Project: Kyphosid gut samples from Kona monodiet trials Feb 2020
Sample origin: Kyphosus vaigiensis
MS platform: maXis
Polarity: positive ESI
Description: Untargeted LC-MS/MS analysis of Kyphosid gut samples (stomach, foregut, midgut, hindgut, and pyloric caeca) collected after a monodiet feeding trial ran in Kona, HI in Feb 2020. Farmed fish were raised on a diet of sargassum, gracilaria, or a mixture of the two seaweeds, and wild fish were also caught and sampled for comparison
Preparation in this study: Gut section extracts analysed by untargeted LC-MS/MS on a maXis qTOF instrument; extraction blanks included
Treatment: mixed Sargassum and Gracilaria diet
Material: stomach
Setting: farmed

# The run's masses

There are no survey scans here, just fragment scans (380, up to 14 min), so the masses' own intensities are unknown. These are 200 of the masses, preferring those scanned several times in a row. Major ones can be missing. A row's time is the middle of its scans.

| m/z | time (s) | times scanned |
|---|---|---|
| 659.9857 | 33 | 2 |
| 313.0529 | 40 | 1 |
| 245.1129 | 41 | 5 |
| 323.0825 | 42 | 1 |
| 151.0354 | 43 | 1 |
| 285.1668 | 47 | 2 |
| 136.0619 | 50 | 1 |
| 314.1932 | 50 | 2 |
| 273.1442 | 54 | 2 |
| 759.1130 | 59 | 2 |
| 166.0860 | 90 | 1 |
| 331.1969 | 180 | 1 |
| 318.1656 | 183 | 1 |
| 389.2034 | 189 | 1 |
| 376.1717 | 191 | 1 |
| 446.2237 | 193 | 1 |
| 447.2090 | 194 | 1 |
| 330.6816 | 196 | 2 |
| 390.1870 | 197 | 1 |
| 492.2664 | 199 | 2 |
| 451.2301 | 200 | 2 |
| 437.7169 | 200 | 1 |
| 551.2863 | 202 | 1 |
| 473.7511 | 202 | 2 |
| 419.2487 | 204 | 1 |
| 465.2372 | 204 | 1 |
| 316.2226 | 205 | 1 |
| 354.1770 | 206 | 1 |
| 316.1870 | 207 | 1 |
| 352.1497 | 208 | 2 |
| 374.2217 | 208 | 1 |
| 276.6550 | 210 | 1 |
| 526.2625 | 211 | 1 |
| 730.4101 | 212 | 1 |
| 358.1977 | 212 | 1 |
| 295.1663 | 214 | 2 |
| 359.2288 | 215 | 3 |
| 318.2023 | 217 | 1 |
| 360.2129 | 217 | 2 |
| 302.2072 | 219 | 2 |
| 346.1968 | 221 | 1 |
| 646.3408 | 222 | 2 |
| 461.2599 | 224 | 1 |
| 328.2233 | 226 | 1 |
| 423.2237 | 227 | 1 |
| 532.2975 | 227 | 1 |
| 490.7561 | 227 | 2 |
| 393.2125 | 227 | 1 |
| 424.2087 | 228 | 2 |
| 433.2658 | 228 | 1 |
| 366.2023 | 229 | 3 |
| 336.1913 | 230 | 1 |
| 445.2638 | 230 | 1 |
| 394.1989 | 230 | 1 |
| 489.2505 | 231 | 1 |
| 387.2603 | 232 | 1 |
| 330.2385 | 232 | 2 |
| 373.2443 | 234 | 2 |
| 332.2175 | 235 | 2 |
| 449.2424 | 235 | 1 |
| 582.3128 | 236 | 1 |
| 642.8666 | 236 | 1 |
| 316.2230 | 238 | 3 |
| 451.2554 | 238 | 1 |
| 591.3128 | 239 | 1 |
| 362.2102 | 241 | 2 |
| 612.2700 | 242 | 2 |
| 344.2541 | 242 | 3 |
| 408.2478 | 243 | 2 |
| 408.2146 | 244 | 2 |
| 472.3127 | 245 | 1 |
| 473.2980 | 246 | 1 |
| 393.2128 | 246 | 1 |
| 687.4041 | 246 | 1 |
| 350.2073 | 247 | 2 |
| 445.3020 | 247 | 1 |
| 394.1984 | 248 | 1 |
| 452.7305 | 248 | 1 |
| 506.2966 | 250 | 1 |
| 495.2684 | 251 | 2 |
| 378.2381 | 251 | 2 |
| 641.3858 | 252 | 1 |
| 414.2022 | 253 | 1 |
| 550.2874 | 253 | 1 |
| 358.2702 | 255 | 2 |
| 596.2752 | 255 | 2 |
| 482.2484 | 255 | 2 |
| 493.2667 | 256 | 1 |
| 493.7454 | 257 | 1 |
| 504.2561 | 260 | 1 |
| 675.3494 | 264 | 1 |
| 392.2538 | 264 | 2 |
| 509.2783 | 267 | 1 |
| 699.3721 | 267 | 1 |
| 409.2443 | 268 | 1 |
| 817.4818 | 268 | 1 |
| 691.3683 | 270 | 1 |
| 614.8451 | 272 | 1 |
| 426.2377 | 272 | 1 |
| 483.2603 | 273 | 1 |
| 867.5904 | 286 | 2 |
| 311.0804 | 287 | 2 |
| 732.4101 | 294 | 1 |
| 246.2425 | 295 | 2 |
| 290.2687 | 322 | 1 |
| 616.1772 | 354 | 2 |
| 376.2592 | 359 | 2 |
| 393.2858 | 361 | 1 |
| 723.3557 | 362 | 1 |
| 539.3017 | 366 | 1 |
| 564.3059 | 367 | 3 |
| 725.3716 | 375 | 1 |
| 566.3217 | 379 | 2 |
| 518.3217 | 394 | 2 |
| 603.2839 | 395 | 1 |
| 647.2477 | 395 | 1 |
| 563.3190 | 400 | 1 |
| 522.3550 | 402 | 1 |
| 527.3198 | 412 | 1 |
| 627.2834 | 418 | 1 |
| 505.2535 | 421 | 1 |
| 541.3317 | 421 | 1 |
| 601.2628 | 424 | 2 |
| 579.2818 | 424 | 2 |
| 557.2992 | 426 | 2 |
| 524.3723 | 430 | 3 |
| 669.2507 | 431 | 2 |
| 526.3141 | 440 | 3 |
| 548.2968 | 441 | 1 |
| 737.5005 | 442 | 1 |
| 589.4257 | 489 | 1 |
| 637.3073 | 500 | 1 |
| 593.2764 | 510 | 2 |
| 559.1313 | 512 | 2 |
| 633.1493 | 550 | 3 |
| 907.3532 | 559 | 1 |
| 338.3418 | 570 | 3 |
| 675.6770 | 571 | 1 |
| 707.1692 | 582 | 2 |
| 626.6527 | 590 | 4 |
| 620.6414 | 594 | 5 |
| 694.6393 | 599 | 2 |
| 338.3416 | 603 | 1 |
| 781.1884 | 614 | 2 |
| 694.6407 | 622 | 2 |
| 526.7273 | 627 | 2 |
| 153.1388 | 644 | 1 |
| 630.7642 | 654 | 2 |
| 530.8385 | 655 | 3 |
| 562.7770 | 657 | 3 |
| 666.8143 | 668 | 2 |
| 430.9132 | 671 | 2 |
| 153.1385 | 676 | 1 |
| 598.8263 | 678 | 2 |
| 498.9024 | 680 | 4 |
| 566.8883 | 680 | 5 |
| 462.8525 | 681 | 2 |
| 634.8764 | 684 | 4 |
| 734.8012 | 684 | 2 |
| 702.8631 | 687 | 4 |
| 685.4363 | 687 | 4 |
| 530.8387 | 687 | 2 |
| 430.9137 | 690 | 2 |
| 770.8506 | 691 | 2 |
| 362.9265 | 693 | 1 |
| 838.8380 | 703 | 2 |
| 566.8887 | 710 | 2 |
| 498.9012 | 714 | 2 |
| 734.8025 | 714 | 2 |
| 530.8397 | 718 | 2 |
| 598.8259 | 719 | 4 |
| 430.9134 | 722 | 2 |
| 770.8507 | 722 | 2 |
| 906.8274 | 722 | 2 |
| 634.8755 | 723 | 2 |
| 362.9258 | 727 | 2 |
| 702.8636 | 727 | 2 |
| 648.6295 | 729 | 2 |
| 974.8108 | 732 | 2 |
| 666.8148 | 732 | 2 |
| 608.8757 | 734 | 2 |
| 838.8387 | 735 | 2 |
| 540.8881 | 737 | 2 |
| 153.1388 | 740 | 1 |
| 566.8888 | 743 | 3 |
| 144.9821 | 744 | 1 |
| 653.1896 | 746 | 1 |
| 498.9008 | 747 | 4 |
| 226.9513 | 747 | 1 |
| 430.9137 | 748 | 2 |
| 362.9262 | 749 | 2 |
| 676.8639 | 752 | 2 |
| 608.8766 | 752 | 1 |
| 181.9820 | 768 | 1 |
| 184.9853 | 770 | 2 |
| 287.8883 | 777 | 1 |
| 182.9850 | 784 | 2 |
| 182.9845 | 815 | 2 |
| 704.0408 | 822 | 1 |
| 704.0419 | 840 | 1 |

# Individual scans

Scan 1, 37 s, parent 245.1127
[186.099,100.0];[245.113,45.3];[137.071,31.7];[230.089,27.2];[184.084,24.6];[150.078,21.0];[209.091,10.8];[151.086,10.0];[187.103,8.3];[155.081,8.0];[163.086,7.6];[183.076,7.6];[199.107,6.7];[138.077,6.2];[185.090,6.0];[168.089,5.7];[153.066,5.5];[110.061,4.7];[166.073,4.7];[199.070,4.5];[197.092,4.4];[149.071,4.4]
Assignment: Mass differences fit 2 H2O to 209.091. Peaks explained: 199.107 C9H15N2O3+, 163.086 C9H11N2O+, 155.081 C7H11N2O2+, 153.066 C7H9N2O2+, 137.071 C7H9N2O+, 110.061 C6H8NO+. [M+H]+ of C10H16N2O5, probably Palythine, COC1=C(NCC(=O)O)CC(O)(CO)CC1=N. (p = 0.81). Class: Carboxylic acids and derivatives.
Chance of each structure for C10H16N2O5 [M+H]+: Palythine, COC1=C(NCC(=O)O)CC(O)(CO)CC1=N 0.81; not listed 0.19

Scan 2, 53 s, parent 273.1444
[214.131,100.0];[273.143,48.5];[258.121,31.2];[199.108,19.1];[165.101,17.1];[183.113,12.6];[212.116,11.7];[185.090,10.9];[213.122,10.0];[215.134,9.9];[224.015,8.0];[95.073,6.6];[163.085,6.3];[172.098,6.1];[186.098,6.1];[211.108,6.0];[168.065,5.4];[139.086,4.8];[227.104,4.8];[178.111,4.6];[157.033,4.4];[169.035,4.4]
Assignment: Peaks explained: 211.108 C10H15N2O3+, 199.108 C9H15N2O3+, 183.113 C9H15N2O2+, 168.065 C8H10NO3+. Tentatively CCNC1=C(OC)C(=NCC(=O)O)CC(O)(CO)C1 (C12H20N2O5, [M+H]+). (p = 0.54). Class: Carboxylic acids and derivatives.
Chance of each structure for C12H20N2O5 [M+H]+: CCNC1=C(OC)C(=NCC(=O)O)CC(O)(CO)C1 0.54; not listed 0.46

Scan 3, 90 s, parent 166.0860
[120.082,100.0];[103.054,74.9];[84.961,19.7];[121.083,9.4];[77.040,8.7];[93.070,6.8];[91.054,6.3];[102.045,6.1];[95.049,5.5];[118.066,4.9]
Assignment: Losses: CH2O2 (formic acid (or H2O + CO)) to 120.082. Diagnostic: 120.082 phenylalanine immonium. Neutral formula C9H11NO2 ([M+H]+); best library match Phenylalanine, SMILES NC(Cc1ccccc1)C(=O)O. Belongs to Carboxylic acids and derivatives.

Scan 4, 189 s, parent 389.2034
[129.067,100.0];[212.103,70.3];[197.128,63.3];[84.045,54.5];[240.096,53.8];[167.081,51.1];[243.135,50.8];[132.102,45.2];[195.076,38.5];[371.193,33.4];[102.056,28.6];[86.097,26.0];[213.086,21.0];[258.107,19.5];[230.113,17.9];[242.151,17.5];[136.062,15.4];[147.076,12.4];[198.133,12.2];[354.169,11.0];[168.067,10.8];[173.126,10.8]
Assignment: Mass differences fit H2O to 371.193. Fragments: 212.103 C9H14N3O3+, 129.067 C5H9N2O2+. Tentatively Glu-Gln-Leu, CC(C)CC(NC(=O)C(CCC(N)=O)NC(=O)C(N)CCC(=O)O)C(=O)O or a related isomer (C16H28N4O7, [M+H]+). (p = 0.51). Class: Carboxylic acids and derivatives.
Chance of each structure for C16H28N4O7 [M+H]+: Glu-Gln-Leu, CC(C)CC(NC(=O)C(CCC(N)=O)NC(=O)C(N)CCC(=O)O)C(=O)O 0.24; Glu-Gln-Ile, CCC(C)C(NC(=O)C(CCC(N)=O)NC(=O)C(N)CCC(=O)O)C(=O)O 0.06; Gln-Glu-Leu, CC(C)CC(NC(=O)C(CCC(=O)O)NC(=O)C(N)CCC(N)=O)C(=O)O 0.03; not listed 0.67

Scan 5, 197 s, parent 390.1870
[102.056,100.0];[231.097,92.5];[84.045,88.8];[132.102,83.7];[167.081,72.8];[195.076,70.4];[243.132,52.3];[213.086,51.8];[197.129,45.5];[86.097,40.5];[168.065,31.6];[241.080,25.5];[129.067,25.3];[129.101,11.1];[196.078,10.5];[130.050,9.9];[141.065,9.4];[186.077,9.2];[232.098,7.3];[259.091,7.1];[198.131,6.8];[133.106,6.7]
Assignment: Assigned product ions: 102.056 C4H8NO2+, 84.045 C4H6NO+. Tentatively Glu-Glu-Ile, CCC(C)C(NC(=O)C(CCC(=O)O)NC(=O)C(N)CCC(=O)O)C(=O)O or a related isomer (C16H27N3O8, [M+H]+). (p = 0.52)

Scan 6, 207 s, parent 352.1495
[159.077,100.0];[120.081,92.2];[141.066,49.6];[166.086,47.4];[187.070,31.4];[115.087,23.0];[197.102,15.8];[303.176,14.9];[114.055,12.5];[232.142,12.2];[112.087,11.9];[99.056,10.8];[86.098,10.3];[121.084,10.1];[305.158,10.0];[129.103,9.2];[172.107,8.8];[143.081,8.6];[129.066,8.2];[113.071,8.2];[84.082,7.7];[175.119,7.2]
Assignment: Likely Asp-Ala-Phe, CC(NC(=O)C(N)CC(=O)O)C(=O)NC(Cc1ccccc1)C(=O)O or a close isomer (C16H21N3O6, [M+H]+). (p = 0.72) Class: Polypeptides.

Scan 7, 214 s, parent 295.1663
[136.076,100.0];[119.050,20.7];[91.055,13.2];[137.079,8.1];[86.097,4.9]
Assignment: Peaks explained: 136.076 C8H10NO+, 119.050 C8H7O+, 91.055 C7H7+. H-Tyr-Leu-OH, CC(C)CC(NC(=O)C(N)Cc1ccc(O)cc1)C(=O)O or a close isomer (C15H22N2O4, [M+H]+). (p = 0.95).
Chance of each structure for C15H22N2O4 [M+H]+: H-Tyr-Leu-OH, CC(C)CC(NC(=O)C(N)Cc1ccc(O)cc1)C(=O)O 0.40; H-Tyr-Ile-OH, CCC(C)C(NC(=O)C(N)Cc1ccc(O)cc1)C(=O)O 0.09; not listed 0.51

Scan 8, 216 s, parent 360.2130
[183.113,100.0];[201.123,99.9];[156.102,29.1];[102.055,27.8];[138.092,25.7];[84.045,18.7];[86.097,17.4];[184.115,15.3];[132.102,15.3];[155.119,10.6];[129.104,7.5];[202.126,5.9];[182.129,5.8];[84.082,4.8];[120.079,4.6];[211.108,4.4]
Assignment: Peaks explained: 201.123 C9H17N2O3+, 183.113 C9H15N2O2+, 156.102 C8H14NO2+, 138.092 C8H12NO+, 102.055 C4H8NO2+, 84.045 C4H6NO+. Tentatively Glu-Val-Leu, CC(C)CC(NC(=O)C(NC(=O)C(N)CCC(=O)O)C(C)C)C(=O)O or a related isomer (C16H29N3O6, [M+H]+). (p = 0.51).
Chance of each structure for C16H29N3O6 [M+H]+: Glu-Val-Leu, CC(C)CC(NC(=O)C(NC(=O)C(N)CCC(=O)O)C(C)C)C(=O)O 0.32; Glu-Val-Ile, CCC(C)C(NC(=O)C(NC(=O)C(N)CCC(=O)O)C(C)C)C(=O)O 0.11; not listed 0.57

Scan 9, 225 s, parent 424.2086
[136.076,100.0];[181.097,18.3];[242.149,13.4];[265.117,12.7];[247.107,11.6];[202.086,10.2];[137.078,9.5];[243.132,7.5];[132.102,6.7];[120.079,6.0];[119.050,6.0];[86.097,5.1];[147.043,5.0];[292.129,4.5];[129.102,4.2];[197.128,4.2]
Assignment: Peaks explained: 181.097 C9H13N2O2+, 136.076 C8H10NO+, 132.102 C6H14NO2+, 119.050 C8H7O+. Tentatively Tyr-Leu-Glu, CC(C)CC(NC(=O)C(N)Cc1ccc(O)cc1)C(=O)NC(CCC(=O)O)C(=O)O or a related isomer (C20H29N3O7, [M+H]+). (p = 0.52)

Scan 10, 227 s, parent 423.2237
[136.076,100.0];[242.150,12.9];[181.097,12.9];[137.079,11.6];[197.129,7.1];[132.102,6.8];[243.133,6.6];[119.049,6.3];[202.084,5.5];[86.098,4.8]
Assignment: Fragment formulas: 242.150 C11H20N3O3+, 136.076 C8H10NO+. Tentatively Tyr-Gln-Leu, CC(C)CC(NC(=O)C(CCC(N)=O)NC(=O)C(N)Cc1ccc(O)cc1)C(=O)O or a related isomer (C20H30N4O6, [M+H]+). (p = 0.52).
Chance of each structure for C20H30N4O6 [M+H]+: Tyr-Gln-Leu, CC(C)CC(NC(=O)C(CCC(N)=O)NC(=O)C(N)Cc1ccc(O)cc1)C(=O)O 0.34; Tyr-Gln-Ile, CCC(C)C(NC(=O)C(CCC(N)=O)NC(=O)C(N)Cc1ccc(O)cc1)C(=O)O 0.11; not listed 0.55

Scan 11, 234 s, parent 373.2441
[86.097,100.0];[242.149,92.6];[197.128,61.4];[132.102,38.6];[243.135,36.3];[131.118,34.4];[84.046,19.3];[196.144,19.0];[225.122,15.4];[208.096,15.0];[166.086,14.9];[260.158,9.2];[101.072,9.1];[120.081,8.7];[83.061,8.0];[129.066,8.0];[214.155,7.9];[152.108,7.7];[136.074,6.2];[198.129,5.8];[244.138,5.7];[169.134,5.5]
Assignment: Peaks explained: 243.135 C11H19N2O4+, 197.128 C10H17N2O2+, 196.144 C10H18N3O+, 132.102 C6H14NO2+, 131.118 C6H15N2O+, 86.097 C5H12N+. Tentatively Gln-Leu-Ile, CCC(C)C(NC(=O)C(CC(C)C)NC(=O)C(N)CCC(N)=O)C(=O)O or a related isomer (C17H32N4O5, [M+H]+). (p = 0.51)

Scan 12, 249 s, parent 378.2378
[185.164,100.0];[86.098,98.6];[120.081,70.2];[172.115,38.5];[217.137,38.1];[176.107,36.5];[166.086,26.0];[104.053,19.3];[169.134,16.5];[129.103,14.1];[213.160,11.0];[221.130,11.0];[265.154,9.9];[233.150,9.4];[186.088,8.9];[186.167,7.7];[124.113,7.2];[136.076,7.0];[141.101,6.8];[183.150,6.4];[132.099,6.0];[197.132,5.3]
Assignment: Peaks explained: 185.164 C10H21N2O+, 176.107 C11H14NO+, 169.134 C9H17N2O+, 120.081 C8H10N+. Tentatively Val-Leu-Phe, CC(C)CC(NC(=O)C(N)C(C)C)C(=O)NC(Cc1ccccc1)C(=O)O or a related isomer (C20H31N3O4, [M+H]+). (p = 0.51)

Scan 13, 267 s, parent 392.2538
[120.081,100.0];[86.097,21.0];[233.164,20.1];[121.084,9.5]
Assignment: Tentatively Phe-Leu-Ile, CCC(C)C(NC(=O)C(CC(C)C)NC(=O)C(N)Cc1ccccc1)C(=O)O or a related isomer (C21H33N3O4, [M+H]+). (p = 0.53) Class: Polypeptides.

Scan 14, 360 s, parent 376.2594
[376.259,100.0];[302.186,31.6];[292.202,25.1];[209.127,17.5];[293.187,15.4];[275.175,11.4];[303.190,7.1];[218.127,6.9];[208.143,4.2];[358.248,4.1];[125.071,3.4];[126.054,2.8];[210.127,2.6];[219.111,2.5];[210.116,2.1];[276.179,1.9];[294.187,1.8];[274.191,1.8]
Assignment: Assigned ions: 302.186 C17H24N3O2+, 293.187 C16H25N2O3+, 292.202 C16H26N3O2+, 274.191 C16H24N3O+, 125.071 C6H9N2O+. [M+H]+ of C21H33N3O3, probably CC(C)(C)C(=O)Nc1cc(NC(=O)C(C)(C)C)cc(NC(=O)C(C)(C)C)c1. (p = 0.71). Class: Benzene and substituted derivatives.
Chance of each structure for C21H33N3O3 [M+H]+: CC(C)(C)C(=O)Nc1cc(NC(=O)C(C)(C)C)cc(NC(=O)C(C)(C)C)c1 0.71; not listed 0.29

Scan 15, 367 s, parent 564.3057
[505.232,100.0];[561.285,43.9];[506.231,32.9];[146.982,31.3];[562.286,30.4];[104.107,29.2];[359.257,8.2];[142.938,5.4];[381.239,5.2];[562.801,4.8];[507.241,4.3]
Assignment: Mass differences fit C3H9N to 505.232. Fragments: 505.232 C25H39NaO7P+, 146.982 C2H5NaO4P+. Probably LPC 20:5, C28H48NO7P, as [M+Na]+. (p = 0.86)

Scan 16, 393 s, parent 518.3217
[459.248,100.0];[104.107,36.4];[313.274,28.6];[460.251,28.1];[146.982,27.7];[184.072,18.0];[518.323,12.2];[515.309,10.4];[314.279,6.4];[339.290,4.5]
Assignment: Peaks explained: 459.248 C21H41NaO7P+, 313.274 C19H37O3+, 146.982 C2H5NaO4P+, 104.107 C5H14NO+. [M+Na]+ of LPC 16:0, C24H50NO7P. (p = 0.96)

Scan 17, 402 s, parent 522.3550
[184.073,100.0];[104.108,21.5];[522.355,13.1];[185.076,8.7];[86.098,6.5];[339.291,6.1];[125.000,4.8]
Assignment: Fragment formulas: 339.291 C21H39O3+, 184.073 C5H15NO4P+, 125.000 C2H6O4P+, 104.108 C5H14NO+. lysophosphatidylcholine; LPC 18:1; C26H52NO7P; [M+H]+.

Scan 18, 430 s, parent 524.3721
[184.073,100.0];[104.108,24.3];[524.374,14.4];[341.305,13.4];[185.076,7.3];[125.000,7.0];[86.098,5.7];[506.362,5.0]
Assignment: Fragment formulas: 341.305 C21H41O3+, 184.073 C5H15NO4P+, 125.000 C2H6O4P+, 104.108 C5H14NO+. [M+H]+ of LPC 18:0, C26H54NO7P (rule-based lipid annotation).

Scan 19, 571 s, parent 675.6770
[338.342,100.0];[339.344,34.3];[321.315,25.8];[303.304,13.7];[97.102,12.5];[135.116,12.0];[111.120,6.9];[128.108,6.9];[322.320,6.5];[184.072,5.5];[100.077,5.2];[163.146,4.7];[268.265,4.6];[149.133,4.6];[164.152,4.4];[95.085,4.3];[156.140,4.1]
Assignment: A weak lead: FA 22:1 amide, C22H43NO, [2M+H]+. Another ion of the same compound would help confirm this. (p = 0.74)

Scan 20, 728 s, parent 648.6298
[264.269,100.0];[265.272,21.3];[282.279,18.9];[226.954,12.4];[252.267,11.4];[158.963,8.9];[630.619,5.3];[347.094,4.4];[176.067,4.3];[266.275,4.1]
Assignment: Assigned product ions: 630.619 C42H80NO2+, 282.279 C18H36NO+, 264.269 C18H34N+. Cer 18:1;O2/24:1, C42H81NO3, [M+H]+; ceramide by its class-specific fragments.

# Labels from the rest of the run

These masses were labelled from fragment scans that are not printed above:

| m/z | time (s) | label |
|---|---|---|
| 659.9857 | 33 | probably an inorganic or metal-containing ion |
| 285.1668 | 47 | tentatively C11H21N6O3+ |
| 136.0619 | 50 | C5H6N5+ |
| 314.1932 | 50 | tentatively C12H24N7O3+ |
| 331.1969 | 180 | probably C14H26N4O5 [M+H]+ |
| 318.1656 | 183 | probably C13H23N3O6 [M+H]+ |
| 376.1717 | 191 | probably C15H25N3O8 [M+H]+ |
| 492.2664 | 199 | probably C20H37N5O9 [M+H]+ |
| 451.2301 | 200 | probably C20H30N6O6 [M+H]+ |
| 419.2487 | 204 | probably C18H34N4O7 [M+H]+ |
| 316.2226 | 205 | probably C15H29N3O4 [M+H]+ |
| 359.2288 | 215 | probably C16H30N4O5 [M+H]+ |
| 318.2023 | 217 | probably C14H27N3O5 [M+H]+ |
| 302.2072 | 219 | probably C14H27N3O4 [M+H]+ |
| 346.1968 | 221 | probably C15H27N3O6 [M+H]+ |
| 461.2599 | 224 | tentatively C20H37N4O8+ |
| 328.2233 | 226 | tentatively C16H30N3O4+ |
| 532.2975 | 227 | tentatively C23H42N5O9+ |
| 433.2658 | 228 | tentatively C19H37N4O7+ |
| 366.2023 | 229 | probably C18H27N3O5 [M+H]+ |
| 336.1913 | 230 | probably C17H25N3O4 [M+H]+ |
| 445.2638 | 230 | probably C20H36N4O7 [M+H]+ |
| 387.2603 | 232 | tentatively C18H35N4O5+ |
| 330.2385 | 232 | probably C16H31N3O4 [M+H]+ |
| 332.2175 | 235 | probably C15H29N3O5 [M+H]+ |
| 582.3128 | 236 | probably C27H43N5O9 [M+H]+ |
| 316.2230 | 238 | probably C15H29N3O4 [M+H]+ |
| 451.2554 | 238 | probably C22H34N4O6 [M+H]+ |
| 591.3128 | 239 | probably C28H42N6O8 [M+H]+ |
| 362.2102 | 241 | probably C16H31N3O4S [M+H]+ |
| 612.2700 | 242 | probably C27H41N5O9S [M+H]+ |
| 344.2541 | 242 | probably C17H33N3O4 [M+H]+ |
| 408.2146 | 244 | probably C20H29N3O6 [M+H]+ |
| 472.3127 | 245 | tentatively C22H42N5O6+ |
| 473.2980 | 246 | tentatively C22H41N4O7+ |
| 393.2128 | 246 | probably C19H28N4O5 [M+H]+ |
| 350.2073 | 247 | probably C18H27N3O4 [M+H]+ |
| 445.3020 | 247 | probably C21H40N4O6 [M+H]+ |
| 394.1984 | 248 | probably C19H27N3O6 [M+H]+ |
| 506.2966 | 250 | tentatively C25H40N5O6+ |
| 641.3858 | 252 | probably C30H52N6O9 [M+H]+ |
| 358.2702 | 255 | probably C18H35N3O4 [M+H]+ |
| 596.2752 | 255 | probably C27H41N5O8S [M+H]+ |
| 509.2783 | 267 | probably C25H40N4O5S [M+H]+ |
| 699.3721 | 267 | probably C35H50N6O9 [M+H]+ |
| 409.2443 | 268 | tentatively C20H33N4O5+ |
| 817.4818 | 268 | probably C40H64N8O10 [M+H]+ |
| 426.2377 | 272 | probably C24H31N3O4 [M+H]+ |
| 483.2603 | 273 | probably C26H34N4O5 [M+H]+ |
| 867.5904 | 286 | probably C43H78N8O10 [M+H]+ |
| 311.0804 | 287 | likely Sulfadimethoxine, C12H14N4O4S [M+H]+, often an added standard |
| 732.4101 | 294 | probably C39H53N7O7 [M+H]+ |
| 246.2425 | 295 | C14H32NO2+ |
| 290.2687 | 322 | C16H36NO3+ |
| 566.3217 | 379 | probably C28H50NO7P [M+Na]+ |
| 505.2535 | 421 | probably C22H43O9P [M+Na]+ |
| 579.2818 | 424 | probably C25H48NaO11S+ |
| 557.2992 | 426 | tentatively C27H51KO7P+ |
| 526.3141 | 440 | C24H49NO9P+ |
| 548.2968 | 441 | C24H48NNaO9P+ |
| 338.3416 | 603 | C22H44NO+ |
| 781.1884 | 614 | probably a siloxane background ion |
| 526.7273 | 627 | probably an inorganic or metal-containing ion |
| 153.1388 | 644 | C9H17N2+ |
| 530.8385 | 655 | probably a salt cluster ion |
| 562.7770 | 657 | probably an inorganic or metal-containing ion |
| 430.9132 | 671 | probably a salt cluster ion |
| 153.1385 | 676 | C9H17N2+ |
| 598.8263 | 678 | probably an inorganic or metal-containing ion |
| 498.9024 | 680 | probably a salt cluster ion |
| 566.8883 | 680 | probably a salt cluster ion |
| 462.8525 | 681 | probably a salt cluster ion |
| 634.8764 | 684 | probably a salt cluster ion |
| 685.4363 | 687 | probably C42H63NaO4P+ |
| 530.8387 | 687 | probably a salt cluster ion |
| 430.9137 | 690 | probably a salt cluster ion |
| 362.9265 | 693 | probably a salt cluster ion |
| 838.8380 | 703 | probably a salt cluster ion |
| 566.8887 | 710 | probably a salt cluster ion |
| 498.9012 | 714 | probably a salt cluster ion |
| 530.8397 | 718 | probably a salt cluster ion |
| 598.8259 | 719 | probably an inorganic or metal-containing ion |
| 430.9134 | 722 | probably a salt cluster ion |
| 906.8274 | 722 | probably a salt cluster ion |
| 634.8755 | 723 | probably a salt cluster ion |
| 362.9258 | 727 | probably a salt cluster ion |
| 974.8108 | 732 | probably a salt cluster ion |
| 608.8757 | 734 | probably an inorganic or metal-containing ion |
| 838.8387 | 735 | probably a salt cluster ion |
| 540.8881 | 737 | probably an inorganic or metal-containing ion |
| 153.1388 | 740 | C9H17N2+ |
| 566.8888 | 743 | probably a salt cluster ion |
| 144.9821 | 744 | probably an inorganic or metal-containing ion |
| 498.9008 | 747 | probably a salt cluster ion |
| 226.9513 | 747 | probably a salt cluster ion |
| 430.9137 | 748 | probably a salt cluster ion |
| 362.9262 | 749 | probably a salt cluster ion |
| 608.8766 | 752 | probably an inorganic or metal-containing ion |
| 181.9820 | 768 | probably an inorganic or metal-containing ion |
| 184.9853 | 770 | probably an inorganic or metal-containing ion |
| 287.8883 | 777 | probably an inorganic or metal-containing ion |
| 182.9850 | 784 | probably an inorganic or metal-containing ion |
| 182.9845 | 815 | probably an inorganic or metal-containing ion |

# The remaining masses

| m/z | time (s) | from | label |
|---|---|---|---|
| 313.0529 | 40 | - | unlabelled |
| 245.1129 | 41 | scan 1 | likely Palythine, C10H16N2O5 [M+H]+ |
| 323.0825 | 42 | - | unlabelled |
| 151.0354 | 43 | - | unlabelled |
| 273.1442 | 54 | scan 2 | tentatively CCNC1=C(OC)C(=NCC(=O)O)CC(O)(CO)C1, C12H20N2O5 [M+H]+ |
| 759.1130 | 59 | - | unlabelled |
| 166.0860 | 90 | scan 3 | putatively Phenylalanine, C9H11NO2 [M+H]+ |
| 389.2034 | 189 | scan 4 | tentatively Glu-Gln-Leu or an isomer, C16H28N4O7 [M+H]+ |
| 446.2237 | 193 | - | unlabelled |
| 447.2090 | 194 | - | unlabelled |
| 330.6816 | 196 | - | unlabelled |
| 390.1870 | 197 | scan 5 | tentatively Glu-Glu-Ile or an isomer, C16H27N3O8 [M+H]+ |
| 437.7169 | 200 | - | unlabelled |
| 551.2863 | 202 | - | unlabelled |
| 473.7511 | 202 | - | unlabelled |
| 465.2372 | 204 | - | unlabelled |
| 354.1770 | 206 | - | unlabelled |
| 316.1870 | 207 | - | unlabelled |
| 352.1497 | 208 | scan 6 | likely Asp-Ala-Phe or an isomer, C16H21N3O6 [M+H]+ |
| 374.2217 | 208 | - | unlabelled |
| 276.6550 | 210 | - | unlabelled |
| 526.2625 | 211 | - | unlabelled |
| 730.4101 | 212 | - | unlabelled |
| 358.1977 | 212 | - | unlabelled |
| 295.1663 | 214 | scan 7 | H-Tyr-Leu-OH or an isomer, C15H22N2O4 [M+H]+ |
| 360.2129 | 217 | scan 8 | tentatively Glu-Val-Leu or an isomer, C16H29N3O6 [M+H]+ |
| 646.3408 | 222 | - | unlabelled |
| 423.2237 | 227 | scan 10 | tentatively Tyr-Gln-Leu or an isomer, C20H30N4O6 [M+H]+ |
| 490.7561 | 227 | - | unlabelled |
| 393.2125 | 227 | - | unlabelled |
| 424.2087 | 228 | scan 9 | tentatively Tyr-Leu-Glu or an isomer, C20H29N3O7 [M+H]+ |
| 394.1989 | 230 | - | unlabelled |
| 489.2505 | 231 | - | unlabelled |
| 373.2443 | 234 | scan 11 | tentatively Gln-Leu-Ile or an isomer, C17H32N4O5 [M+H]+ |
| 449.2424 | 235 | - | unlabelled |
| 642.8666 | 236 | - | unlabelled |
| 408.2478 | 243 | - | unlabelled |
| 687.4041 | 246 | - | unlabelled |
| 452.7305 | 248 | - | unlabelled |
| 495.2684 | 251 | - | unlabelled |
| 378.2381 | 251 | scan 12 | tentatively Val-Leu-Phe or an isomer, C20H31N3O4 [M+H]+ |
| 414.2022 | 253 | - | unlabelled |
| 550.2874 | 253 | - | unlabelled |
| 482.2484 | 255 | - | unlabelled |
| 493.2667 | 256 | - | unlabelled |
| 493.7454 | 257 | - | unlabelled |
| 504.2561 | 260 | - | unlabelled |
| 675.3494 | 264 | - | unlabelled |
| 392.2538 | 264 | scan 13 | tentatively Phe-Leu-Ile or an isomer, C21H33N3O4 [M+H]+ |
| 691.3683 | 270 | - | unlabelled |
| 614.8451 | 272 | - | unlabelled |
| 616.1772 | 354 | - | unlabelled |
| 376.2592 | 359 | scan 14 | likely CC(C)(C)C(=O)Nc1cc(NC(=O)C(C)(C)C)cc(NC(=O)C(C)(C)C)c1, C21H33N3O3 [M+H]+, usually a lab contaminant |
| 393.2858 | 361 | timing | probably [M+NH4]+ of the molecule that gives 376.2592 (C21H33N3O3), usually a lab contaminant |
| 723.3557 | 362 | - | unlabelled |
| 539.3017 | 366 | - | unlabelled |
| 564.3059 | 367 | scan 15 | likely LPC 20:5, C28H48NO7P [M+Na]+ |
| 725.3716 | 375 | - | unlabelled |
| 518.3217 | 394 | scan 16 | LPC 16:0, C24H50NO7P [M+Na]+ |
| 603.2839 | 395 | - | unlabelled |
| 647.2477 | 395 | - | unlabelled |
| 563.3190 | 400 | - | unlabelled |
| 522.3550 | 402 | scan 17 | LPC 18:1, C26H52NO7P [M+H]+ |
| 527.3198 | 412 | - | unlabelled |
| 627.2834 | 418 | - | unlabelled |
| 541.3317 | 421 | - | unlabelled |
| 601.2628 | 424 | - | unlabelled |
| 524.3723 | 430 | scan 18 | LPC 18:0, C26H54NO7P [M+H]+ |
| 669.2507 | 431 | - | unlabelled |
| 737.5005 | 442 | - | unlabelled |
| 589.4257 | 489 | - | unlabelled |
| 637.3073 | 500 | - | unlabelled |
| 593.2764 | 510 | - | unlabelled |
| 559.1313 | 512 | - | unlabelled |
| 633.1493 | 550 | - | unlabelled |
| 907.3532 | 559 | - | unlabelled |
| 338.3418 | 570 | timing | probably [M+H]+ of the molecule that gives 675.6770 (tentatively FA 22:1 amide), usually a lab contaminant |
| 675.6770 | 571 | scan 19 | tentatively FA 22:1 amide, C22H43NO [2M+H]+, usually a lab contaminant |
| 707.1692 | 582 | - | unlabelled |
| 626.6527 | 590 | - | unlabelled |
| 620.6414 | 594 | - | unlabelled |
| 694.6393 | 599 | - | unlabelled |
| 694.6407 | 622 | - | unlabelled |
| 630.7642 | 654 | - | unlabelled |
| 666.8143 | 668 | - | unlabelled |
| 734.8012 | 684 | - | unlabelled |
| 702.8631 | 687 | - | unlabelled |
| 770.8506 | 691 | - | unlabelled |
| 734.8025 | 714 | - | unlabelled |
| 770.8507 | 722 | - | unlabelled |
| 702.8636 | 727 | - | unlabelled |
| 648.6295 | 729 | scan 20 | Cer 18:1;O2/24:1, C42H81NO3 [M+H]+ |
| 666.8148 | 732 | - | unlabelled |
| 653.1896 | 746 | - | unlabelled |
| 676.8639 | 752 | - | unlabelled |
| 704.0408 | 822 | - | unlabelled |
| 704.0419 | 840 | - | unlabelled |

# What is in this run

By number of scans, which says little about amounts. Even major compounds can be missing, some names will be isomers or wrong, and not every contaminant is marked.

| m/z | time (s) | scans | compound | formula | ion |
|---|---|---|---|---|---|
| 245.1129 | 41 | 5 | likely Palythine | C10H16N2O5 | [M+H]+ |
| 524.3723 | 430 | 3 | LPC 18:0 | C26H54NO7P | [M+H]+ |
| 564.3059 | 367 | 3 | likely LPC 20:5 | C28H48NO7P | [M+Na]+ |
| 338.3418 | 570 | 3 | tentatively FA 22:1 amide, usually a lab contaminant | C22H43NO | probably [M+H]+ |
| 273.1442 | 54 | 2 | tentatively CCNC1=C(OC)C(=NCC(=O)O)CC(O)(CO)C1 | C12H20N2O5 | [M+H]+ |
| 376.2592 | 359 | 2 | likely CC(C)(C)C(=O)Nc1cc(NC(=O)C(C)(C)C)cc(NC(=O)C(C)(C)C)c1, usually a lab contaminant | C21H33N3O3 | [M+H]+ |
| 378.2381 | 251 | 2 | tentatively Val-Leu-Phe or an isomer | C20H31N3O4 | [M+H]+ |
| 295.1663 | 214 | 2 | H-Tyr-Leu-OH or an isomer | C15H22N2O4 | [M+H]+ |
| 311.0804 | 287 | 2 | likely Sulfadimethoxine, often an added standard | C12H14N4O4S | [M+H]+ |
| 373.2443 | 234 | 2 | tentatively Gln-Leu-Ile or an isomer | C17H32N4O5 | [M+H]+ |
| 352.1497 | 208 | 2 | likely Asp-Ala-Phe or an isomer | C16H21N3O6 | [M+H]+ |
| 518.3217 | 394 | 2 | LPC 16:0 | C24H50NO7P | [M+Na]+ |
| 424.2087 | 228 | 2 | tentatively Tyr-Leu-Glu or an isomer | C20H29N3O7 | [M+H]+ |
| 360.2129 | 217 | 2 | tentatively Glu-Val-Leu or an isomer | C16H29N3O6 | [M+H]+ |
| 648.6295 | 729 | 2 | Cer 18:1;O2/24:1 | C42H81NO3 | [M+H]+ |
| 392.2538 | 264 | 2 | tentatively Phe-Leu-Ile or an isomer | C21H33N3O4 | [M+H]+ |
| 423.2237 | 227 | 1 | tentatively Tyr-Gln-Leu or an isomer | C20H30N4O6 | [M+H]+ |
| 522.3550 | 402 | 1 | LPC 18:1 | C26H52NO7P | [M+H]+ |
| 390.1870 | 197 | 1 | tentatively Glu-Glu-Ile or an isomer | C16H27N3O8 | [M+H]+ |
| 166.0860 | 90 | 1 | putatively Phenylalanine | C9H11NO2 | [M+H]+ |
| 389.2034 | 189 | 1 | tentatively Glu-Gln-Leu or an isomer | C16H28N4O7 | [M+H]+ |